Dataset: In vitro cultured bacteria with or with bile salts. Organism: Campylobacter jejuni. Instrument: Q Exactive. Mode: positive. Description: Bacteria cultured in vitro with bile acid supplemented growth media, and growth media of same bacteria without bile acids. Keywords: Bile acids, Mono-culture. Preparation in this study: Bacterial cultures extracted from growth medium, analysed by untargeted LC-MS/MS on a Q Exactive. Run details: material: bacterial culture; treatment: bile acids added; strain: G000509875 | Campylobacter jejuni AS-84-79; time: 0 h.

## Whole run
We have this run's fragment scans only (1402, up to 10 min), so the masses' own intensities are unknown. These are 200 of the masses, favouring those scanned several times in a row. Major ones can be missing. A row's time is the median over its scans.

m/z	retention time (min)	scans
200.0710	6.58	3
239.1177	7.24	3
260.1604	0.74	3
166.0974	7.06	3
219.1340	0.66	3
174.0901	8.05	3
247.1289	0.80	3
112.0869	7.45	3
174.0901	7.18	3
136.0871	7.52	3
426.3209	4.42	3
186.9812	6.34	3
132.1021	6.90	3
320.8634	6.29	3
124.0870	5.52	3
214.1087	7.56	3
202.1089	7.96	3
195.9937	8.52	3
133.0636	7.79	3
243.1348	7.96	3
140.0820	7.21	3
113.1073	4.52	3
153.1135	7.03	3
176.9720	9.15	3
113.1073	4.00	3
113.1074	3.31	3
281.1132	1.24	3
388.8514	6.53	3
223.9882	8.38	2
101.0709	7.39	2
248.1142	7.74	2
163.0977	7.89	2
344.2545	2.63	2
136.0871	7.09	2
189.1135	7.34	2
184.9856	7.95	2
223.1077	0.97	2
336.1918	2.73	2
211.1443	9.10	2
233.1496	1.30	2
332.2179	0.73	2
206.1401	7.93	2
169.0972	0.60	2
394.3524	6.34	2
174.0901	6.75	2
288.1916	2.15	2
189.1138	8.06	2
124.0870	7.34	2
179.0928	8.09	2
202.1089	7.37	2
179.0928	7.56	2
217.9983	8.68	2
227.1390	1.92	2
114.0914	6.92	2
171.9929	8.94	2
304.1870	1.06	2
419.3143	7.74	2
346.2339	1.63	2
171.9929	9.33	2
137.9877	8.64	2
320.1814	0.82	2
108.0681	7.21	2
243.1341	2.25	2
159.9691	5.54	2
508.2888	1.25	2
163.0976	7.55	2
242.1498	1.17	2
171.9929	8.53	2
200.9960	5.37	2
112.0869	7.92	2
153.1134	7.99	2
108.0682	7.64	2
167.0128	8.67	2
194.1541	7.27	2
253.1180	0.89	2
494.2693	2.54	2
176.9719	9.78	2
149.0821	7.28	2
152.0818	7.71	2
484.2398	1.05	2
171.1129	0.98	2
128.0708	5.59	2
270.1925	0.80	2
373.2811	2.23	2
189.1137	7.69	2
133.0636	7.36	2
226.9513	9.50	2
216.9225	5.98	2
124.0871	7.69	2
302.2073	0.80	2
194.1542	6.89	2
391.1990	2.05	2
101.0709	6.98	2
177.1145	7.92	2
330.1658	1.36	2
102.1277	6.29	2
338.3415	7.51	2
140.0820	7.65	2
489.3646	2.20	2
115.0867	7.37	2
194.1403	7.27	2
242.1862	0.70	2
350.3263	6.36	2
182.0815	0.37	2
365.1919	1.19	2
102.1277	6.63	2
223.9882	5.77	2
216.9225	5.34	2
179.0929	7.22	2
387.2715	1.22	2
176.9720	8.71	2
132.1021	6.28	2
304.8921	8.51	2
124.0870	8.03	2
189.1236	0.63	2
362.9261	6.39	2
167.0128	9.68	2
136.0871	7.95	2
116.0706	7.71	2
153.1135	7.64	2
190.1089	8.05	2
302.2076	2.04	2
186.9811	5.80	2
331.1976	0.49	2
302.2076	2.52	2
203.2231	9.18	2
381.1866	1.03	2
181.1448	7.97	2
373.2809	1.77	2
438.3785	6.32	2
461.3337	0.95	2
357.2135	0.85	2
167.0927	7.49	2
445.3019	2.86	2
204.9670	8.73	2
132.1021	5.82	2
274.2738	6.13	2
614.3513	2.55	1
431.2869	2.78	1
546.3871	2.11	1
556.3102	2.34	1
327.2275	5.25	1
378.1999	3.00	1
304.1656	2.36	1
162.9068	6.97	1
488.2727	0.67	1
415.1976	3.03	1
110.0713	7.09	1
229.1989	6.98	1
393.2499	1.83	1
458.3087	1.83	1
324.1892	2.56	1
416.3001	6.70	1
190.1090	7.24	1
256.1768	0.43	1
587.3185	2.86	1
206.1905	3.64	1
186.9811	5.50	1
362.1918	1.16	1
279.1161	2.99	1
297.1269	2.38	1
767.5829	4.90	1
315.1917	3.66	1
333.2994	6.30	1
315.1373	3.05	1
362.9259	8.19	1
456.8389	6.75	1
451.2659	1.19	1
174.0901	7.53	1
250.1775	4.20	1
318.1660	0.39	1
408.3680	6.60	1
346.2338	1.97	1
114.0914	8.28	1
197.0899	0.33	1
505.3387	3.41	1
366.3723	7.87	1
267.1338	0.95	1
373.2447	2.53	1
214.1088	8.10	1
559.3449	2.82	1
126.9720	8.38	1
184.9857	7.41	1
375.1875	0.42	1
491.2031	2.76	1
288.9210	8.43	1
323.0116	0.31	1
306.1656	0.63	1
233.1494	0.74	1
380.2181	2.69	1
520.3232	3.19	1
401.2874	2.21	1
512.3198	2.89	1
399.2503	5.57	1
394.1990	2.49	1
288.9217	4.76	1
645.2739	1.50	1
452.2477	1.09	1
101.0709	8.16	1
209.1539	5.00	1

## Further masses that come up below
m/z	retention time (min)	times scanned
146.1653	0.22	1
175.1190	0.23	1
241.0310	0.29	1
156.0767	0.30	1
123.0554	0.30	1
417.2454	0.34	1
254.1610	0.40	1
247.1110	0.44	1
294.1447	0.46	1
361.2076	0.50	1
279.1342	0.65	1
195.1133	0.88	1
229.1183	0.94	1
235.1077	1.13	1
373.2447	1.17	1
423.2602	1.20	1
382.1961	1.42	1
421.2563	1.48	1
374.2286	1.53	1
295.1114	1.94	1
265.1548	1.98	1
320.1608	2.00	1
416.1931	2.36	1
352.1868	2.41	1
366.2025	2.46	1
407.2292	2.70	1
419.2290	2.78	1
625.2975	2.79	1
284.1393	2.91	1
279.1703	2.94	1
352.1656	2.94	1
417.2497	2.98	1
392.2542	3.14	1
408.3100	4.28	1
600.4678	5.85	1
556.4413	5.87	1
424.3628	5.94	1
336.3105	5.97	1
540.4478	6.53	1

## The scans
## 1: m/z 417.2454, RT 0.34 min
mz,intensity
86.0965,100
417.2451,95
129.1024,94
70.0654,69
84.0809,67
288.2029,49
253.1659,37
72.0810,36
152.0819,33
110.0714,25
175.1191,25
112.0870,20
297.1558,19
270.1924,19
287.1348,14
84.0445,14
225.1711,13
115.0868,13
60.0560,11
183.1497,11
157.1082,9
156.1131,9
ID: [M+H]+ of C17H32N6O6; a weak lead is Ile-Arg-Glu, CCC(C)C(N)C(=O)NC(CCCN=C(N)N)C(=O)NC(CCC(=O)O)C(=O)O or something close to it. (p = 0.51). Class: Polypeptides.
Assigned peaks: 70.0654: C4H8N+ | 72.0810: C4H10N+ | 84.0445: C4H6NO+ | 84.0809: C5H10N+ | 86.0965: C5H12N+ | 110.0714: C5H8N3+ | 112.0870: C5H10N3+ | 115.0868: C5H11N2O+ | 129.1024: C6H13N2O+ | 152.0819: C7H10N3O+ | 156.1131: C7H14N3O+ | 157.1082: C6H13N4O+ | 175.1191: C6H15N4O2+ | 183.1497: C10H19N2O+ | 225.1711: C11H21N4O+ loss of C6H12N2O5 | 253.1659: C12H21N4O2+ loss of C5H12N2O4 | 270.1924: C12H24N5O2+ loss of C5H9NO4 | 287.1348: C11H19N4O5+ loss of C6H14N2O | 288.2029: C12H26N5O3+ loss of C5H7NO3 | 297.1558: C13H21N4O4+ loss of C4H12N2O2 | 417.2451: precursor

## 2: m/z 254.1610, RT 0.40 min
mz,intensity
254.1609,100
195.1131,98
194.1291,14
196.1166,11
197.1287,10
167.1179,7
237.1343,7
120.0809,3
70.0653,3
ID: [M+H]+ of C11H19N5O2; a weak lead is Verpacamide A, NC(N)=NCCCC1NC(=O)C2CCCN2C1=O or something close to it. (p = 0.59). Class: Carboxylic acids and derivatives.
Assigned peaks: 167.1179: C9H15N2O+ loss of C2H5N3O | 194.1291: C10H16N3O+ loss of CH4N2O | 195.1131: C10H15N2O2+ loss of CH5N3 | 197.1287: C10H17N2O2+ loss of CH3N3 | 237.1343: C11H17N4O2+ loss of NH3 | 254.1609: precursor

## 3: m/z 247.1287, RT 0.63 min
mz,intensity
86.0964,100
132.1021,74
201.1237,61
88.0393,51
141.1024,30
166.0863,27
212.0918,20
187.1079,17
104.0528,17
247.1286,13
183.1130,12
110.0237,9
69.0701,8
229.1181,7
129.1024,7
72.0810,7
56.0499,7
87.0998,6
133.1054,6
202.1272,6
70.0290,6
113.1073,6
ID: Putatively aspartylleucine (C10H18N2O5, [M+H]+): CC(C)CC(NC(=O)C(N)CC(=O)O)C(=O)O Isomers are not excluded. Belongs to Carboxylic acids and derivatives.
Assigned peaks: 56.0499: C3H6N+ loss of C7H13NO5 | 69.0701: C5H9+ loss of C5H10N2O5 | 70.0290: C3H4NO+ loss of C7H15NO4 | 72.0810: C4H10N+ loss of C6H9NO5 | 86.0964: C5H12N+ loss of C5H7NO5 | 88.0393: C3H6NO2+ loss of C7H13NO3 | 110.0237: C5H4NO2+ | 113.1073: C6H13N2+ loss of C4H6O5 | 129.1024: C6H13N2O+ loss of C4H6O4 | 132.1021: C6H14NO2+ loss of C4H5NO3 | 141.1024: C7H13N2O+ loss of C3H6O4 | 166.0863: C9H12NO2+ | 183.1130: C9H15N2O2+ loss of CH2O2 + H2O | 187.1079: C8H15N2O3+ loss of C2H4O2 | 201.1237: C9H17N2O3+ loss of CH2O2 | 212.0918: C10H14NO4+ loss of H2O + NH3 | 229.1181: C10H17N2O4+ loss of H2O | 247.1286: precursor

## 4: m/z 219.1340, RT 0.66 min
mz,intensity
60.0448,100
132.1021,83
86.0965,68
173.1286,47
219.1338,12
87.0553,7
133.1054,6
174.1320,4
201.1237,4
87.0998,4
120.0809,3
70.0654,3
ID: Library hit: Serylleucine; C9H18N2O4; [M+H]+; NC(CO)C(=O)NC(CC(C)C)C(=O)O. No standard was run, so an isomer is possible.
Assigned peaks: 60.0448: C2H6NO+ loss of C7H13NO3 | 70.0654: C4H8N+ loss of C5H11NO4 | 86.0965: C5H12N+ loss of C4H7NO4 | 87.0553: C3H7N2O+ loss of C6H12O3 | 132.1021: C6H14NO2+ loss of C3H5NO2 | 173.1286: C8H17N2O2+ loss of CH2O2 | 201.1237: C9H17N2O3+ loss of H2O | 219.1338: precursor

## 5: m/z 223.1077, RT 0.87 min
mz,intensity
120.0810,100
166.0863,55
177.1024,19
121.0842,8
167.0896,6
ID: Level 2: Glycyl-L-phenylalanine | C11H14N2O3 | [M+H]+ | NCC(=O)NC(Cc1ccccc1)C(=O)O. (Carboxylic acids and derivatives).
Assigned peaks: 120.0810: C8H10N+ phenylalanine immonium | 166.0863: C9H12NO2+ from *NC(Cc1ccccc1)C(=O)O | 177.1024: C10H13N2O+ loss of CH2O2

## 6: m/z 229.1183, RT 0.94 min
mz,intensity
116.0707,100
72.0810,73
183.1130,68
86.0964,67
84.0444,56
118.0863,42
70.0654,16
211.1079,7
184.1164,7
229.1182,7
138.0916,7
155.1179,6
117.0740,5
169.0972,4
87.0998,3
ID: C10H16N2O4, seen as [M+H]+. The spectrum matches Pyroglutamylvaline, C(NC(=O)C1CCC(=O)N1)(C(=O)O)C(C)C (MSI level 2). (Organic acids and derivatives / Carboxylic acids and derivatives).
Assigned peaks: 70.0654: C4H8N+ pyrrolinium (proline/pyrrolidine immonium) | 72.0810: C4H10N+ valine immonium | 84.0444: C4H6NO+ from *C1CCC(=O)N1 | 86.0964: C5H12N+ loss of C5H5NO4 | 116.0707: C5H10NO2+ loss of C5H7NO2 | 118.0863: C5H12NO2+ loss of C5H5NO2 | 138.0916: C8H12NO+ loss of C2H5NO3 | 155.1179: C8H15N2O+ loss of C2H2O3 | 183.1130: C9H15N2O2+ loss of CH2O2 | 211.1079: C10H15N2O3+ loss of H2O | 229.1182: precursor

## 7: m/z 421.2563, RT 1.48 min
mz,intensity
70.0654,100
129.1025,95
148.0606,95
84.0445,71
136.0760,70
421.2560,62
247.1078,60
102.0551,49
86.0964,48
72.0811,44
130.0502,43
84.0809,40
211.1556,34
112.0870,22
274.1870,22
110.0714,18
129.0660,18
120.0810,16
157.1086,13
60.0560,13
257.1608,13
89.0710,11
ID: [M+H]+ of C20H32N6O4; a weak lead is Arg-Val-Phe, CC(C)C(NC(=O)C(N)CCCN=C(N)N)C(=O)NC(Cc1ccccc1)C(=O)O or something close to it. (p = 0.51).
Chance of each structure for C20H32N6O4 [M+H]+: Arg-Val-Phe, CC(C)C(NC(=O)C(N)CCCN=C(N)N)C(=O)NC(Cc1ccccc1)C(=O)O (0.42) | not listed (0.58)
Assigned peaks: 70.0654: C4H8N+ | 72.0811: C4H10N+ | 84.0445: C4H6NO+ | 84.0809: C5H10N+ | 86.0964: C5H12N+ | 89.0710: C3H9N2O+ | 102.0551: C4H8NO2+ | 110.0714: C5H8N3+ | 112.0870: C5H10N3+ | 120.0810: C8H10N+ | 129.0660: C5H9N2O2+ | 129.1025: C6H13N2O+ | 130.0502: C5H8NO3+ | 136.0760: C8H10NO+ | 148.0606: C5H10NO4+ | 157.1086: C6H13N4O+ | 211.1556: C10H19N4O+ | 247.1078: C13H15N2O3+ loss of C7H18N4O | 257.1608: C11H21N4O3+ loss of C9H12N2O | 274.1870: C11H24N5O3+ loss of C9H9NO | 421.2560: precursor

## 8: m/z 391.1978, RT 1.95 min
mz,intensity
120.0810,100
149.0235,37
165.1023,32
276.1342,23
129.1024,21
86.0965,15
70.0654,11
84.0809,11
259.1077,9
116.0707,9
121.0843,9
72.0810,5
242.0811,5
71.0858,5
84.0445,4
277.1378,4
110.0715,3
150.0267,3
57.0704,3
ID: [M+H]+ of C19H26N4O5; a weak lead is Phe-Gln-Pro, NC(=O)CCC(NC(=O)C(N)Cc1ccccc1)C(=O)N1CCCC1C(=O)O or something close to it. (p = 0.68). Class: Carboxylic acids and derivatives.
Assigned peaks: 70.0654: C4H8N+ | 71.0858: C5H11+ | 72.0810: C4H10N+ | 84.0445: C4H6NO+ | 84.0809: C5H10N+ | 86.0965: C5H12N+ | 116.0707: C5H10NO2+ | 120.0810: C8H10N+ | 129.1024: C6H13N2O+ | 149.0235: C8H5O3+ | 165.1023: C9H13N2O+ | 242.0811: C14H12NO3+ loss of C5H15N3O2 | 259.1077: C14H15N2O3+ loss of C5H12N2O2 | 276.1342: C14H18N3O3+ loss of C5H9NO2

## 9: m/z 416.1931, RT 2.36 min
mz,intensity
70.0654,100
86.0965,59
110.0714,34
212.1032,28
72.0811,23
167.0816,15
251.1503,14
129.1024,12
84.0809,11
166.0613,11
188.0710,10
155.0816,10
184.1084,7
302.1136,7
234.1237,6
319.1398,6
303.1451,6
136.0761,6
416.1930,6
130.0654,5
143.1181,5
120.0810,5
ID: [M+H]+ of C20H25N5O5; a weak lead is NC(=O)CC(NC(=O)C1CCCN1)C(=O)NC(Cc1c[nH]c2ccccc12)C(=O)O or something close to it. (p = 0.68). Class: Carboxylic acids and derivatives.
Assigned peaks: 70.0654: C4H8N+ | 72.0811: C4H10N+ | 84.0809: C5H10N+ | 86.0965: C5H12N+ | 110.0714: C5H8N3+ | 120.0810: C8H10N+ | 129.1024: C6H13N2O+ | 130.0654: C9H8N+ | 136.0761: C8H10NO+ | 143.1181: C7H15N2O+ | 155.0816: C7H11N2O2+ | 166.0613: C7H8N3O2+ | 167.0816: C8H11N2O2+ | 184.1084: C8H14N3O2+ | 188.0710: C11H10NO2+ | 212.1032: C9H14N3O3+ | 234.1237: C12H16N3O2+ loss of C8H10N2O3 | 251.1503: C12H19N4O2+ loss of C8H7NO3 | 302.1136: C15H16N3O4+ loss of C5H10N2O | 303.1451: C15H19N4O3+ loss of C5H7NO2 | 319.1398: C15H19N4O4+ loss of C5H7NO | 416.1930: precursor

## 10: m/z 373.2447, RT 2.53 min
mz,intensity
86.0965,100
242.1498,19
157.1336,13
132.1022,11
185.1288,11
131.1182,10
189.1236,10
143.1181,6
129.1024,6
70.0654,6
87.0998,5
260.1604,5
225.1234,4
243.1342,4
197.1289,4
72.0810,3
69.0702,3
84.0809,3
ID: [M+H]+ of C17H32N4O5; a weak lead is Gln-Leu-Ile, CCC(C)C(NC(=O)C(CC(C)C)NC(=O)C(N)CCC(N)=O)C(=O)O or something close to it. (p = 0.51).
Assigned peaks: 70.0654: C4H8N+ | 86.0965: C5H12N+ | 129.1024: C6H13N2O+ | 131.1182: C6H15N2O+ | 132.1022: C6H14NO2+ | 143.1181: C7H15N2O+ | 157.1336: C8H17N2O+ | 185.1288: C9H17N2O2+ loss of C8H16N2O3 | 189.1236: C8H17N2O3+ loss of C9H16N2O2 | 225.1234: C11H17N2O3+ loss of C6H16N2O2 | 242.1498: C11H20N3O3+ loss of C6H13NO2 | 260.1604: C11H22N3O4+ loss of C6H11NO

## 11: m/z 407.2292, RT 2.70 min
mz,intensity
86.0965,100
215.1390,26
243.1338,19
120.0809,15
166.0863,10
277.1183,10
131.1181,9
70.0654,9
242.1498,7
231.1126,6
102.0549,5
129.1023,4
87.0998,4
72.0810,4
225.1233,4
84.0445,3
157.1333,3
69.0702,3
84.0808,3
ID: [M+H]+ of C20H30N4O5; a weak lead is Leu-Gln-Phe, CC(C)CC(N)C(=O)NC(CCC(N)=O)C(=O)NC(Cc1ccccc1)C(=O)O or something close to it. (p = 0.52). Class: Polypeptides.
Assigned peaks: 70.0654: C4H8N+ | 72.0810: C4H10N+ | 86.0965: C5H12N+ | 102.0549: C4H8NO2+ | 120.0809: C8H10N+ | 129.1023: C6H13N2O+ | 131.1181: C6H15N2O+ | 166.0863: C9H12NO2+ | 215.1390: C10H19N2O3+ loss of C10H12N2O2 | 231.1126: C13H15N2O2+ loss of C7H16N2O3 | 242.1498: C11H20N3O3+ loss of C9H11NO2 | 243.1338: C11H19N2O4+ loss of C9H12N2O | 277.1183: C14H17N2O4+ loss of C6H14N2O

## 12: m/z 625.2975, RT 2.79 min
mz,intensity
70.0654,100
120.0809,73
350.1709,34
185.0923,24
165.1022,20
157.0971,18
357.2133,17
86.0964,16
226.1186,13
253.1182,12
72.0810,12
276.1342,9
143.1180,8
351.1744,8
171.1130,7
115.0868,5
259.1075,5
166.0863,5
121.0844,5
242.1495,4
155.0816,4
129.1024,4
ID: [M+H]+ of C31H40N6O8; a weak lead is NC(=O)CCC(NC(=O)C(N)Cc1ccccc1)C(=O)N1CCCC1C(=O)NC(CO)C(=O)NC(Cc1ccccc1)C(=O)O or something close to it. (p = 0.59). Class: Carboxylic acids and derivatives.
Assigned peaks: 70.0654: C4H8N+ | 72.0810: C4H10N+ | 86.0964: C5H12N+ | 115.0868: C5H11N2O+ | 120.0809: C8H10N+ | 129.1024: C6H13N2O+ | 143.1180: C7H15N2O+ | 155.0816: C7H11N2O2+ | 157.0971: C7H13N2O2+ | 165.1022: C9H13N2O+ | 166.0863: C9H12NO2+ | 171.1130: C8H15N2O2+ | 185.0923: C8H13N2O3+ | 226.1186: C10H16N3O3+ | 242.1495: C11H20N3O3+ | 253.1182: C12H17N2O4+ | 259.1075: C14H15N2O3+ | 276.1342: C14H18N3O3+ | 350.1709: C17H24N3O5+ | 357.2133: C16H29N4O5+

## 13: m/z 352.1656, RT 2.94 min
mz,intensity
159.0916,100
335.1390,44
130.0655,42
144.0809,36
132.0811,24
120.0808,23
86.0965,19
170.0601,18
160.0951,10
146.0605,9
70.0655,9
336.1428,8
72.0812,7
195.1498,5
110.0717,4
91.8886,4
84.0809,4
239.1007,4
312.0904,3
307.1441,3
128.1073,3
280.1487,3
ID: Tentative: Trp-Phe (C20H21N3O3, [M+H]+), NC(Cc1c[nH]c2ccccc12)C(=O)NC(Cc1ccccc1)C(=O)O, or a close isomer. (Organic acids and derivatives > Carboxylic acids and derivatives).
Assigned peaks: 120.0808: C8H10N+ | 130.0655: C9H8N+ | 132.0811: C9H10N+ | 144.0809: C10H10N+ | 146.0605: C9H8NO+ | 159.0916: C10H11N2+ loss of C10H11NO3 | 170.0601: C11H8NO+ loss of C9H14N2O2 | 307.1441: C19H19N2O2+ loss of CH3NO | 335.1390: C20H19N2O3+ loss of NH3

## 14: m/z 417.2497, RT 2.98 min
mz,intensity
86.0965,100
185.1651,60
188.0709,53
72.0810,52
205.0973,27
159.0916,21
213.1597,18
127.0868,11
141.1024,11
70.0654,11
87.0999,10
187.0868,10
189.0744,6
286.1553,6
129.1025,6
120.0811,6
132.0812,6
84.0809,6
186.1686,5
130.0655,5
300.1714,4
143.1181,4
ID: [M+H]+ of C22H32N4O4; a weak lead is CC(C)CC(NC(=O)C(N)C(C)C)C(=O)NC(Cc1c[nH]c2ccccc12)C(=O)O or something close to it. (p = 0.52). Class: Polypeptides.
Chance of each structure for C22H32N4O4 [M+H]+: CC(C)CC(NC(=O)C(N)C(C)C)C(=O)NC(Cc1c[nH]c2ccccc12)C(=O)O (0.14) | CCC(C)C(NC(=O)C(N)C(C)C)C(=O)NC(Cc1c[nH]c2ccccc12)C(=O)O (0.05) | not listed (0.81)
Assigned peaks: 70.0654: C4H8N+ | 72.0810: C4H10N+ | 84.0809: C5H10N+ | 86.0965: C5H12N+ | 120.0811: C8H10N+ | 127.0868: C6H11N2O+ | 129.1025: C6H13N2O+ | 130.0655: C9H8N+ | 132.0812: C9H10N+ | 141.1024: C7H13N2O+ | 159.0916: C10H11N2+ | 185.1651: C10H21N2O+ | 187.0868: C11H11N2O+ | 188.0709: C11H10NO2+ | 205.0973: C11H13N2O2+ | 213.1597: C11H21N2O2+ | 286.1553: C16H20N3O2+ loss of C6H13NO2

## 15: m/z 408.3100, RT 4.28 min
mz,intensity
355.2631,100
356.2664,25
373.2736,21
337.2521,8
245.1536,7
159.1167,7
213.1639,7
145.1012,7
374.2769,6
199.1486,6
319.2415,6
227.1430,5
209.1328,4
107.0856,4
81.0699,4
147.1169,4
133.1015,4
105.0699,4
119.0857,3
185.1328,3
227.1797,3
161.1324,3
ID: [M+NH4]+ of C24H38O4; a weak lead is 7alpha-hydroxy-3-oxo-5beta-cholan-24-oate, CC(CCC(=O)O)C1CCC2C3C(O)CC4CC(=O)CCC4(C)C3CCC12C or something close to it. (p = 0.68). Class: Steroids and steroid derivatives.
Assigned peaks: 107.0856: C8H11+ | 145.1012: C11H13+ | 159.1167: C12H15+ | 199.1486: C15H19+ | 209.1328: C16H17+ | 213.1639: C16H21+ | 319.2415: C24H31+ | 337.2521: C24H33O+ | 355.2631: C24H35O2+ loss of 2 H2O + NH3 | 373.2736: C24H37O3+ loss of H2O + NH3

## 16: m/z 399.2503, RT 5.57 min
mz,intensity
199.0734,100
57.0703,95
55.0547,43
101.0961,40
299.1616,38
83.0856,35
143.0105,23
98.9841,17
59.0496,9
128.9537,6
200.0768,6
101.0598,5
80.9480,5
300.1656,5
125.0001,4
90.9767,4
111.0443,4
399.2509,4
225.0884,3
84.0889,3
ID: [M+H]+ of C18H39O7P: Tri(butoxyethyl)phosphate, CCCCOCCOP(=O)(OCCOCCCC)OCCOCCCC. (p = 0.96). Class: Organic phosphoric acids and derivatives.
Chance of each structure for C18H39O7P [M+H]+: Tri(butoxyethyl)phosphate, CCCCOCCOP(=O)(OCCOCCCC)OCCOCCCC (0.96) | not listed (0.04)
Assigned peaks: 55.0547: C4H7+ | 57.0703: C4H9+ from *CCCC | 59.0496: C3H7O+ | 83.0856: C6H11+ | 98.9841: H4O4P+ | 101.0598: C5H9O2+ | 101.0961: C6H13O+ from *CCOCCCC | 111.0443: C6H7O2+ | 125.0001: C2H6O4P+ | 143.0105: C2H8O5P+ | 199.0734: C6H16O5P+ | 299.1616: C12H28O6P+ from *OP(=O)(OCCOCCCC)OCCOCCCC | 399.2509: precursor

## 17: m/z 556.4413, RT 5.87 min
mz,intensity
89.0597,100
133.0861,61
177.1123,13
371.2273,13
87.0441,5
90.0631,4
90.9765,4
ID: [M+NH4]+ of C28H58O9; probably Octaethylene glycol monododecyl ether, CCCCCCCCCCCCOCCOCCOCCOCCOCCOCCOCCOCCO or a near isomer. (p = 0.73). Class: Organooxygen compounds.
Assigned peaks: 87.0441: C4H7O2+ | 89.0597: C4H9O2+ | 133.0861: C6H13O3+ | 177.1123: C8H17O4+ | 371.2273: C16H35O9+ loss of C12H27N

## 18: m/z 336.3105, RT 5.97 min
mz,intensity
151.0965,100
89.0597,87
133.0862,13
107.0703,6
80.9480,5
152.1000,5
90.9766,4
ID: [M+NH4]+ of C18H38O4; probably Triethylene Glycol Monododecyl Ether, CCCCCCCCCCCCOCCOCCOCCO or a near isomer. (p = 0.78).
Assigned peaks: 107.0703: C4H11O3+ | 151.0965: C6H15O4+ loss of C12H27N

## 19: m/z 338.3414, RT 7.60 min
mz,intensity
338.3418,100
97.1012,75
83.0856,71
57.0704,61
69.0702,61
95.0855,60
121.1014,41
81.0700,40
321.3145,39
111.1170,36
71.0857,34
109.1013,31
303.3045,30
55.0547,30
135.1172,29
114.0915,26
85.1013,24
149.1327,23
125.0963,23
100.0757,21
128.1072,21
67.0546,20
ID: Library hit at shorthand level: FA 22:1 amide | C22H43NO | [M+H]+. Compound class: fatty acid amide.
Assigned peaks: 55.0547: C4H7+ | 57.0704: C4H9+ | 67.0546: C5H7+ | 69.0702: C5H9+ | 71.0857: C5H11+ | 81.0700: C6H9+ | 83.0856: C6H11+ | 85.1013: C6H13+ | 95.0855: C7H11+ | 97.1012: C7H13+ | 100.0757: C5H10NO+ | 109.1013: C8H13+ | 111.1170: C8H15+ | 114.0915: C6H12NO+ | 121.1014: C9H13+ | 125.0963: C8H13O+ | 128.1072: C7H14NO+ | 135.1172: C10H15+ | 149.1327: C11H17+ | 303.3045: C22H39+ loss of H2O + NH3 | 321.3145: C22H41O+ loss of NH3 | 338.3418: precursor

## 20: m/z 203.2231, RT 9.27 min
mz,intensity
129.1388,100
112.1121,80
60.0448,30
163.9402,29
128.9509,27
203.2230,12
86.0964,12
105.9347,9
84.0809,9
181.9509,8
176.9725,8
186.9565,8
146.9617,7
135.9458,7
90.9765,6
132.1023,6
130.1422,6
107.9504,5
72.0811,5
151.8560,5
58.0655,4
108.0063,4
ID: [M+H]+ of C10H26N4, probably Spermine, NCCCNCCCCNCCCN. Some main peaks are unassigned, so the spectrum may be mixed.

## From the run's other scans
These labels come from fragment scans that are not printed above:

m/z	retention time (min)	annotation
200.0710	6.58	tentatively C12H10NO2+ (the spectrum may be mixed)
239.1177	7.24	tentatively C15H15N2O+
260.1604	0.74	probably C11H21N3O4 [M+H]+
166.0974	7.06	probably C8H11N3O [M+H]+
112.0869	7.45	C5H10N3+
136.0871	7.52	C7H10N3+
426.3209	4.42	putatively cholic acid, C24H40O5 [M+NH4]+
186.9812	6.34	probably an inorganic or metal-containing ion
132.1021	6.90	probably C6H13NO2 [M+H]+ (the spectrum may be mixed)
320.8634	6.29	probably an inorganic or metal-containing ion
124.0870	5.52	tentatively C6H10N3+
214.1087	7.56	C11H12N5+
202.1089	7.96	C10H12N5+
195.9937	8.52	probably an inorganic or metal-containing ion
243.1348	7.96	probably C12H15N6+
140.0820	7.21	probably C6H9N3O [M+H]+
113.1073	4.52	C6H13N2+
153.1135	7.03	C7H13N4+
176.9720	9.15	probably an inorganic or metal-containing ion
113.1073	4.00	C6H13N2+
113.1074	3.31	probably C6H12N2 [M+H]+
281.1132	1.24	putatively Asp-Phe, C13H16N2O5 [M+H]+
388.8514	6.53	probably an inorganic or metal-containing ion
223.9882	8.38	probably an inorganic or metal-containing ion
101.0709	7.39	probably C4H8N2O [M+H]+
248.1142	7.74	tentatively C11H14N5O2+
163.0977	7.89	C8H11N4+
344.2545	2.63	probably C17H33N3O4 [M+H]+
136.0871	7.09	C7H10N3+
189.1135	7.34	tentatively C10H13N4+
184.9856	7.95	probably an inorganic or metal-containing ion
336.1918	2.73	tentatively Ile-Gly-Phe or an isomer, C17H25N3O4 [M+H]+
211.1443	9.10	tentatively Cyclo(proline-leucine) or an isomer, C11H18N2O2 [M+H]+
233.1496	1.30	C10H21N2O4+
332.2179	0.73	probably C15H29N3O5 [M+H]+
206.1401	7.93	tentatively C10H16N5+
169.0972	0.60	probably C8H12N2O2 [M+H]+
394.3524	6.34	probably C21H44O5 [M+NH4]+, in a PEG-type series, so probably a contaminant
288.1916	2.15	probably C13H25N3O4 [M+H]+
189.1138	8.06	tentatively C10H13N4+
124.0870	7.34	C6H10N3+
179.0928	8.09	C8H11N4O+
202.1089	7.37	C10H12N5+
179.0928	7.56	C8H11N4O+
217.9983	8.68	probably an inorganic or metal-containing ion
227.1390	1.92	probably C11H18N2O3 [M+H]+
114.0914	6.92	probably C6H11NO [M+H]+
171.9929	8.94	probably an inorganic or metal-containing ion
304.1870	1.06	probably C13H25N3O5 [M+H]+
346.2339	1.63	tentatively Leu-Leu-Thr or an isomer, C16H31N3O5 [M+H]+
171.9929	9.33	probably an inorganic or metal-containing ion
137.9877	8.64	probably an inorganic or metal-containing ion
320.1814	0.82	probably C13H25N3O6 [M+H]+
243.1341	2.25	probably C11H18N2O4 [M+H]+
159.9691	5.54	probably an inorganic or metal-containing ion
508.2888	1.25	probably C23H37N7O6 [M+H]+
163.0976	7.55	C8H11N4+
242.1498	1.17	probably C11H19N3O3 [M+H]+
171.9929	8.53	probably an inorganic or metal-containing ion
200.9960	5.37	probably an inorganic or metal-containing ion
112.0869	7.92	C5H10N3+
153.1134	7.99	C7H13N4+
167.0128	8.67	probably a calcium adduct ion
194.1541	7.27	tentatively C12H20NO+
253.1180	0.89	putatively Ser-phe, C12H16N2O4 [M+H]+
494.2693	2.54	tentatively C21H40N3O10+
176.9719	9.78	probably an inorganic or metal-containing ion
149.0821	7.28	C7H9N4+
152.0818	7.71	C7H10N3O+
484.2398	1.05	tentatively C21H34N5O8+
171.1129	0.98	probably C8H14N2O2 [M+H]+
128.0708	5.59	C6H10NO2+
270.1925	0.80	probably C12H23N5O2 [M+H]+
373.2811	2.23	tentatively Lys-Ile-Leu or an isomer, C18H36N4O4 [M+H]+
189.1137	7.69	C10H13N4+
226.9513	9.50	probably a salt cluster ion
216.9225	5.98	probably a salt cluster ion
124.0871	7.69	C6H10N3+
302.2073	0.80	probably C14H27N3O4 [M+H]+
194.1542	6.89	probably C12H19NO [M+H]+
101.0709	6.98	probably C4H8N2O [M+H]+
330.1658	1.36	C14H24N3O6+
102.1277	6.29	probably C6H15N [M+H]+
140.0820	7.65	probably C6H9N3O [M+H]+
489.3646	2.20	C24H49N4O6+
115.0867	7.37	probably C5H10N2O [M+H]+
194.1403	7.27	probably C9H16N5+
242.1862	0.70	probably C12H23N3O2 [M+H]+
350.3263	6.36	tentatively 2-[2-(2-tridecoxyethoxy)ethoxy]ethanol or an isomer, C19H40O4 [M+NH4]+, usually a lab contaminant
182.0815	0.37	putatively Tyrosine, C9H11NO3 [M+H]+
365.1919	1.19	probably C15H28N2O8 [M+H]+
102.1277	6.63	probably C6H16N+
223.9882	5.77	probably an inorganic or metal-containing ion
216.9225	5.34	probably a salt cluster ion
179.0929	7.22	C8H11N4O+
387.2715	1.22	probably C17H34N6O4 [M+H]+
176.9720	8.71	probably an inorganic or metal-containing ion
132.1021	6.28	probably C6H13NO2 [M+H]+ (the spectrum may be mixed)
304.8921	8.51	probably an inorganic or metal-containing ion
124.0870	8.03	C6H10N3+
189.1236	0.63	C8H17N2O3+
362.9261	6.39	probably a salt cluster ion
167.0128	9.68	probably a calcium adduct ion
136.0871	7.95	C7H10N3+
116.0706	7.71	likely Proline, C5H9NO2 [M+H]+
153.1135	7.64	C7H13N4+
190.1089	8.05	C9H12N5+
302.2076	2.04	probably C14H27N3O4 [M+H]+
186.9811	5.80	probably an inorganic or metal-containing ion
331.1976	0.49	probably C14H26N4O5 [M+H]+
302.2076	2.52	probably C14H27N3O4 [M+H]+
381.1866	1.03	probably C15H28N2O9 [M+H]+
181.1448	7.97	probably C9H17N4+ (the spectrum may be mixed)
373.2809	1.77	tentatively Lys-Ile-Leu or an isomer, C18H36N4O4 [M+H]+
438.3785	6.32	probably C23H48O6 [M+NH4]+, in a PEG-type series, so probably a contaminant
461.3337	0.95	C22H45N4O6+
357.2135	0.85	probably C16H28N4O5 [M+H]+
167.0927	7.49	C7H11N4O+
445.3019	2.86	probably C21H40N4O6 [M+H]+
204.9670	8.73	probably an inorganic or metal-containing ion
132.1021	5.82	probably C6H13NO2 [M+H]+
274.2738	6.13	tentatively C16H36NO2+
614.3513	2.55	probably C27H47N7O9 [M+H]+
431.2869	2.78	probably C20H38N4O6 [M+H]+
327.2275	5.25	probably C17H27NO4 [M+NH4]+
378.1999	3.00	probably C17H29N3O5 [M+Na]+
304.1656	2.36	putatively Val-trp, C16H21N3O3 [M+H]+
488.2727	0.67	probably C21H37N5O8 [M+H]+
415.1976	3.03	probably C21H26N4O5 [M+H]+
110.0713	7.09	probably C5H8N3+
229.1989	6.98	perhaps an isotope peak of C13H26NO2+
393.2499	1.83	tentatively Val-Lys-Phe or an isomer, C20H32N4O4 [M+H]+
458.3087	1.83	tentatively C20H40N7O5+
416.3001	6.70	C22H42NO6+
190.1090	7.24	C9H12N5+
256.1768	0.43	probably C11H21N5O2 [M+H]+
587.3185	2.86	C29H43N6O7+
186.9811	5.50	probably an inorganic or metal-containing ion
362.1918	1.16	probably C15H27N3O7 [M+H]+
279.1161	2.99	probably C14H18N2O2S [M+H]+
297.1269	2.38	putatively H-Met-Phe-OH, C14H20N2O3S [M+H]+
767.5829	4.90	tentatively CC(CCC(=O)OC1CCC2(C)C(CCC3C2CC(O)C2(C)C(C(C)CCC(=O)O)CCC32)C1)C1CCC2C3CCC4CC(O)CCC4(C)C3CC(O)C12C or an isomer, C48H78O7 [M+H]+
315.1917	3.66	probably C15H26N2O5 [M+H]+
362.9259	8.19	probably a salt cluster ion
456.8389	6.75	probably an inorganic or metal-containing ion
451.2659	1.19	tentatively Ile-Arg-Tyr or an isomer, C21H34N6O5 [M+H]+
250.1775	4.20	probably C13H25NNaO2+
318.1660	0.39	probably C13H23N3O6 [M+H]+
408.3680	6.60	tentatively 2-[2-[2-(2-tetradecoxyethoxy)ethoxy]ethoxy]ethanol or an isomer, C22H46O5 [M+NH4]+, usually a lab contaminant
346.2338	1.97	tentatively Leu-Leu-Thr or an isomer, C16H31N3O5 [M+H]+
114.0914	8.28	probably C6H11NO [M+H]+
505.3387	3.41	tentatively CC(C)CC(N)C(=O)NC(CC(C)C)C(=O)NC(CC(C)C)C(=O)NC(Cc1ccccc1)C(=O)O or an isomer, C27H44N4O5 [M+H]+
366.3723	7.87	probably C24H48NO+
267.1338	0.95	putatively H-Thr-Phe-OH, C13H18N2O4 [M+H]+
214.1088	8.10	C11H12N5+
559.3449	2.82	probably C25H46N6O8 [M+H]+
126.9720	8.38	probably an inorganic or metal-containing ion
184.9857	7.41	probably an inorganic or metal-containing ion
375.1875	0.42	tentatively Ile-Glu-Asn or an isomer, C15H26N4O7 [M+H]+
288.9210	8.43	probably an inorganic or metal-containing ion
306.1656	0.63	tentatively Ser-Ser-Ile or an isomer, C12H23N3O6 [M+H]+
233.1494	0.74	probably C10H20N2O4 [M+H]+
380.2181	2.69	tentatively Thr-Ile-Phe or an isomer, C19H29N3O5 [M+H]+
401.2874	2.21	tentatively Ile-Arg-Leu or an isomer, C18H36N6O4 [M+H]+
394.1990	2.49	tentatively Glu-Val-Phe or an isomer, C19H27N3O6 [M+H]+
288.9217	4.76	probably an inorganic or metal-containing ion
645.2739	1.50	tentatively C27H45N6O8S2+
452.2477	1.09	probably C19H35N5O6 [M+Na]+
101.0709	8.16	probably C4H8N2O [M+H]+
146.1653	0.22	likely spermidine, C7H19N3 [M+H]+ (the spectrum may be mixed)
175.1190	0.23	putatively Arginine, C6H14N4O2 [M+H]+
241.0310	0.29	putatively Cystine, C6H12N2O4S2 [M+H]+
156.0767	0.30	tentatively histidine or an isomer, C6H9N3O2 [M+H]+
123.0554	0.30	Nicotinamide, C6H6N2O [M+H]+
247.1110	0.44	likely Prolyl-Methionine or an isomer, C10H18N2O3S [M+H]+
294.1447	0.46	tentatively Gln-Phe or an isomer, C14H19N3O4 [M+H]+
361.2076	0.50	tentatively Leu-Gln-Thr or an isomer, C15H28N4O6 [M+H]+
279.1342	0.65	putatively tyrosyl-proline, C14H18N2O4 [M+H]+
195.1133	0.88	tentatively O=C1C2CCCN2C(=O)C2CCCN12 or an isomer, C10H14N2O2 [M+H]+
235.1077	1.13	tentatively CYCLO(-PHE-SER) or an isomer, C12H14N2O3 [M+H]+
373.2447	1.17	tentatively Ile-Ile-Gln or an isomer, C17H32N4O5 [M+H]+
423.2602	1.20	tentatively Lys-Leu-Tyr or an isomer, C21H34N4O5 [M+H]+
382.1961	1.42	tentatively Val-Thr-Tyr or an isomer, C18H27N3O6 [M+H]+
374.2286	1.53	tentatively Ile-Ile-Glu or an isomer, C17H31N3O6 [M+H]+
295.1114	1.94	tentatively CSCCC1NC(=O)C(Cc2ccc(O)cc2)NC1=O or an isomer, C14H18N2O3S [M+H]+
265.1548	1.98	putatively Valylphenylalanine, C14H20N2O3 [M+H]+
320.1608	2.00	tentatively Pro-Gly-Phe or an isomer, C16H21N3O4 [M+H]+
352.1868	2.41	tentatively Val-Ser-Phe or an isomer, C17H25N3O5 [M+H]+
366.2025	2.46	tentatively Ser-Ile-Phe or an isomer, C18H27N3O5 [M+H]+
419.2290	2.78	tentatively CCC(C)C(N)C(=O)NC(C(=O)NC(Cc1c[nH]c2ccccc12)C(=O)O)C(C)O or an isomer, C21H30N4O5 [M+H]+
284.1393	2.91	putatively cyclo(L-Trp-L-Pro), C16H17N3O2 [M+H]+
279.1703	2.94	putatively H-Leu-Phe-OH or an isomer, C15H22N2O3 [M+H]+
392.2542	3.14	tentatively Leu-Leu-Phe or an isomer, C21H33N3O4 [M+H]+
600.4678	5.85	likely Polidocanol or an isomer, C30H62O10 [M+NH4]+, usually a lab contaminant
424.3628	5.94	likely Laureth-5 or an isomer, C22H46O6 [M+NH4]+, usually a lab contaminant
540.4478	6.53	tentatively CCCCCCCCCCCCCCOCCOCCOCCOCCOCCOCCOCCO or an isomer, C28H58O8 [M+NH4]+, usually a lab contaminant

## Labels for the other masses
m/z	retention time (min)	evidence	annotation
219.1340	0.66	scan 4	putatively Serylleucine or an isomer, C9H18N2O4 [M+H]+
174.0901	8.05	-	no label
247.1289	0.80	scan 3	putatively aspartylleucine or an isomer, C10H18N2O5 [M+H]+
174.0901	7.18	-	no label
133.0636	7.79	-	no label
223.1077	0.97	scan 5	putatively Glycyl-L-phenylalanine, C11H14N2O3 [M+H]+
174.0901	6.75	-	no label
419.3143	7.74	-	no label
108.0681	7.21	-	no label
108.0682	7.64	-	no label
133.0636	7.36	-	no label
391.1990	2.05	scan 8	tentatively Phe-Gln-Pro or an isomer, C19H26N4O5 [M+H]+
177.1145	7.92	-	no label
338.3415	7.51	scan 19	putatively FA 22:1 amide, C22H43NO [M+H]+, usually a lab contaminant
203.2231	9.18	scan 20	likely Spermine, C10H26N4 [M+H]+ (the spectrum may be mixed)
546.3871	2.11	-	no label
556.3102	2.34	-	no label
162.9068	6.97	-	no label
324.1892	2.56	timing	probably [M+Na]+ of the molecule that gives 302.2076 (C14H27N3O4)
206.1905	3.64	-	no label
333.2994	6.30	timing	probably [M+H]+ of the molecule that gives 350.3263 (tentatively 2-[2-(2-tridecoxyethoxy)ethoxy]ethanol or an isomer), usually a lab contaminant
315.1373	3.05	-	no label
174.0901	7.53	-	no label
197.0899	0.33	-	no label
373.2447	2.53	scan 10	tentatively Gln-Leu-Ile or an isomer, C17H32N4O5 [M+H]+
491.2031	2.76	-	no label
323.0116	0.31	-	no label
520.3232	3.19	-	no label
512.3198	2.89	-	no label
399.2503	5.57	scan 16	Tri(butoxyethyl)phosphate, C18H39O7P [M+H]+, usually a lab contaminant
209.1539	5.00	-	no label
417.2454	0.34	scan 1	tentatively Ile-Arg-Glu or an isomer, C17H32N6O6 [M+H]+
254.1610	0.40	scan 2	tentatively Verpacamide A or an isomer, C11H19N5O2 [M+H]+
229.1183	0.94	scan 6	putatively Pyroglutamylvaline, C10H16N2O4 [M+H]+
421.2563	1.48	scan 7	tentatively Arg-Val-Phe or an isomer, C20H32N6O4 [M+H]+
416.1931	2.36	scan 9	tentatively NC(=O)CC(NC(=O)C1CCCN1)C(=O)NC(Cc1c[nH]c2ccccc12)C(=O)O or an isomer, C20H25N5O5 [M+H]+
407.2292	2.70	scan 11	tentatively Leu-Gln-Phe or an isomer, C20H30N4O5 [M+H]+
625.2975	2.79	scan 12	tentatively NC(=O)CCC(NC(=O)C(N)Cc1ccccc1)C(=O)N1CCCC1C(=O)NC(CO)C(=O)NC(Cc1ccccc1)C(=O)O or an isomer, C31H40N6O8 [M+H]+
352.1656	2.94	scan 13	tentatively Trp-Phe or an isomer, C20H21N3O3 [M+H]+
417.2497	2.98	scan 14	tentatively CC(C)CC(NC(=O)C(N)C(C)C)C(=O)NC(Cc1c[nH]c2ccccc12)C(=O)O or an isomer, C22H32N4O4 [M+H]+
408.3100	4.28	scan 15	tentatively 7alpha-hydroxy-3-oxo-5beta-cholan-24-oate or an isomer, C24H38O4 [M+NH4]+
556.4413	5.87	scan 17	likely Octaethylene glycol monododecyl ether or an isomer, C28H58O9 [M+NH4]+, usually a lab contaminant
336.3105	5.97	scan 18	likely Triethylene Glycol Monododecyl Ether or an isomer, C18H38O4 [M+NH4]+, usually a lab contaminant

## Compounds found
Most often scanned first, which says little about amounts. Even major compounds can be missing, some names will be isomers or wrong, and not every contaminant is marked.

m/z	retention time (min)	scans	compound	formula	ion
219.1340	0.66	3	putatively Serylleucine or an isomer	C9H18N2O4	[M+H]+
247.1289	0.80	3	putatively aspartylleucine or an isomer	C10H18N2O5	[M+H]+
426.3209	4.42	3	putatively cholic acid	C24H40O5	[M+NH4]+
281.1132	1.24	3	putatively Asp-Phe	C13H16N2O5	[M+H]+
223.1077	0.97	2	putatively Glycyl-L-phenylalanine	C11H14N2O3	[M+H]+
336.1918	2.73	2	tentatively Ile-Gly-Phe or an isomer	C17H25N3O4	[M+H]+
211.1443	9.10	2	tentatively Cyclo(proline-leucine) or an isomer	C11H18N2O2	[M+H]+
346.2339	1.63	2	tentatively Leu-Leu-Thr or an isomer	C16H31N3O5	[M+H]+
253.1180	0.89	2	putatively Ser-phe	C12H16N2O4	[M+H]+
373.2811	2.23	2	tentatively Lys-Ile-Leu or an isomer	C18H36N4O4	[M+H]+
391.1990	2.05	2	tentatively Phe-Gln-Pro or an isomer	C19H26N4O5	[M+H]+
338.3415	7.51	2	putatively FA 22:1 amide, usually a lab contaminant	C22H43NO	[M+H]+
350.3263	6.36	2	tentatively 2-[2-(2-tridecoxyethoxy)ethoxy]ethanol or an isomer, usually a lab contaminant	C19H40O4	[M+NH4]+
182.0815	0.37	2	putatively Tyrosine	C9H11NO3	[M+H]+
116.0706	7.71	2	likely Proline	C5H9NO2	[M+H]+
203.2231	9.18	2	likely Spermine (the spectrum may be mixed)	C10H26N4	[M+H]+
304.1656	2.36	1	putatively Val-trp	C16H21N3O3	[M+H]+
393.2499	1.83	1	tentatively Val-Lys-Phe or an isomer	C20H32N4O4	[M+H]+
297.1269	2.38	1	putatively H-Met-Phe-OH	C14H20N2O3S	[M+H]+
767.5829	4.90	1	tentatively CC(CCC(=O)OC1CCC2(C)C(CCC3C2CC(O)C2(C)C(C(C)CCC(=O)O)CCC32)C1)C1CCC2C3CCC4CC(O)CCC4(C)C3CC(O)C12C or an isomer	C48H78O7	[M+H]+
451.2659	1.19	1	tentatively Ile-Arg-Tyr or an isomer	C21H34N6O5	[M+H]+
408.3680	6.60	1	tentatively 2-[2-[2-(2-tetradecoxyethoxy)ethoxy]ethoxy]ethanol or an isomer, usually a lab contaminant	C22H46O5	[M+NH4]+
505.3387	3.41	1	tentatively CC(C)CC(N)C(=O)NC(CC(C)C)C(=O)NC(CC(C)C)C(=O)NC(Cc1ccccc1)C(=O)O or an isomer	C27H44N4O5	[M+H]+
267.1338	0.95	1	putatively H-Thr-Phe-OH	C13H18N2O4	[M+H]+
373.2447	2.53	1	tentatively Gln-Leu-Ile or an isomer	C17H32N4O5	[M+H]+
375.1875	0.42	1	tentatively Ile-Glu-Asn or an isomer	C15H26N4O7	[M+H]+
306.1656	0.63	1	tentatively Ser-Ser-Ile or an isomer	C12H23N3O6	[M+H]+
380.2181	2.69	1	tentatively Thr-Ile-Phe or an isomer	C19H29N3O5	[M+H]+
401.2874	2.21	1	tentatively Ile-Arg-Leu or an isomer	C18H36N6O4	[M+H]+
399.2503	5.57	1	Tri(butoxyethyl)phosphate, usually a lab contaminant	C18H39O7P	[M+H]+
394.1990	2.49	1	tentatively Glu-Val-Phe or an isomer	C19H27N3O6	[M+H]+
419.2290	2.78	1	tentatively CCC(C)C(N)C(=O)NC(C(=O)NC(Cc1c[nH]c2ccccc12)C(=O)O)C(C)O or an isomer	C21H30N4O5	[M+H]+
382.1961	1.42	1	tentatively Val-Thr-Tyr or an isomer	C18H27N3O6	[M+H]+
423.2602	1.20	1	tentatively Lys-Leu-Tyr or an isomer	C21H34N4O5	[M+H]+
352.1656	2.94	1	tentatively Trp-Phe or an isomer	C20H21N3O3	[M+H]+
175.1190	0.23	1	putatively Arginine	C6H14N4O2	[M+H]+
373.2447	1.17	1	tentatively Ile-Ile-Gln or an isomer	C17H32N4O5	[M+H]+
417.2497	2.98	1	tentatively CC(C)CC(NC(=O)C(N)C(C)C)C(=O)NC(Cc1c[nH]c2ccccc12)C(=O)O or an isomer	C22H32N4O4	[M+H]+
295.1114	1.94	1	tentatively CSCCC1NC(=O)C(Cc2ccc(O)cc2)NC1=O or an isomer	C14H18N2O3S	[M+H]+
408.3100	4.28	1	tentatively 7alpha-hydroxy-3-oxo-5beta-cholan-24-oate or an isomer	C24H38O4	[M+NH4]+
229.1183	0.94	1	putatively Pyroglutamylvaline	C10H16N2O4	[M+H]+
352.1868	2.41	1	tentatively Val-Ser-Phe or an isomer	C17H25N3O5	[M+H]+
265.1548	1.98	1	putatively Valylphenylalanine	C14H20N2O3	[M+H]+
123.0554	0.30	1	Nicotinamide	C6H6N2O	[M+H]+
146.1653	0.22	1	likely spermidine (the spectrum may be mixed)	C7H19N3	[M+H]+
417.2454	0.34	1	tentatively Ile-Arg-Glu or an isomer	C17H32N6O6	[M+H]+
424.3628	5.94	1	likely Laureth-5 or an isomer, usually a lab contaminant	C22H46O6	[M+NH4]+
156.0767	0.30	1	tentatively histidine or an isomer	C6H9N3O2	[M+H]+
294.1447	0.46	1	tentatively Gln-Phe or an isomer	C14H19N3O4	[M+H]+
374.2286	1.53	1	tentatively Ile-Ile-Glu or an isomer	C17H31N3O6	[M+H]+
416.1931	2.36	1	tentatively NC(=O)CC(NC(=O)C1CCCN1)C(=O)NC(Cc1c[nH]c2ccccc12)C(=O)O or an isomer	C20H25N5O5	[M+H]+
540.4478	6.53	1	tentatively CCCCCCCCCCCCCCOCCOCCOCCOCCOCCOCCOCCO or an isomer, usually a lab contaminant	C28H58O8	[M+NH4]+
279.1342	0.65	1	putatively tyrosyl-proline	C14H18N2O4	[M+H]+
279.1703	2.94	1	putatively H-Leu-Phe-OH or an isomer	C15H22N2O3	[M+H]+
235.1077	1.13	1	tentatively CYCLO(-PHE-SER) or an isomer	C12H14N2O3	[M+H]+
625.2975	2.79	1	tentatively NC(=O)CCC(NC(=O)C(N)Cc1ccccc1)C(=O)N1CCCC1C(=O)NC(CO)C(=O)NC(Cc1ccccc1)C(=O)O or an isomer	C31H40N6O8	[M+H]+
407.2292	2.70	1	tentatively Leu-Gln-Phe or an isomer	C20H30N4O5	[M+H]+
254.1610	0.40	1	tentatively Verpacamide A or an isomer	C11H19N5O2	[M+H]+
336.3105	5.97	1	likely Triethylene Glycol Monododecyl Ether or an isomer, usually a lab contaminant	C18H38O4	[M+NH4]+
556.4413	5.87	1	likely Octaethylene glycol monododecyl ether or an isomer, usually a lab contaminant	C28H58O9	[M+NH4]+
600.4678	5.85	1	likely Polidocanol or an isomer, usually a lab contaminant	C30H62O10	[M+NH4]+
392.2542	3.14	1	tentatively Leu-Leu-Phe or an isomer	C21H33N3O4	[M+H]+
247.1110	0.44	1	likely Prolyl-Methionine or an isomer	C10H18N2O3S	[M+H]+
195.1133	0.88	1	tentatively O=C1C2CCCN2C(=O)C2CCCN12 or an isomer	C10H14N2O2	[M+H]+
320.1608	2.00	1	tentatively Pro-Gly-Phe or an isomer	C16H21N3O4	[M+H]+
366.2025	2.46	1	tentatively Ser-Ile-Phe or an isomer	C18H27N3O5	[M+H]+
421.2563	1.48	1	tentatively Arg-Val-Phe or an isomer	C20H32N6O4	[M+H]+
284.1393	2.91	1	putatively cyclo(L-Trp-L-Pro)	C16H17N3O2	[M+H]+
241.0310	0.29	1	putatively Cystine	C6H12N2O4S2	[M+H]+
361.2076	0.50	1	tentatively Leu-Gln-Thr or an isomer	C15H28N4O6	[M+H]+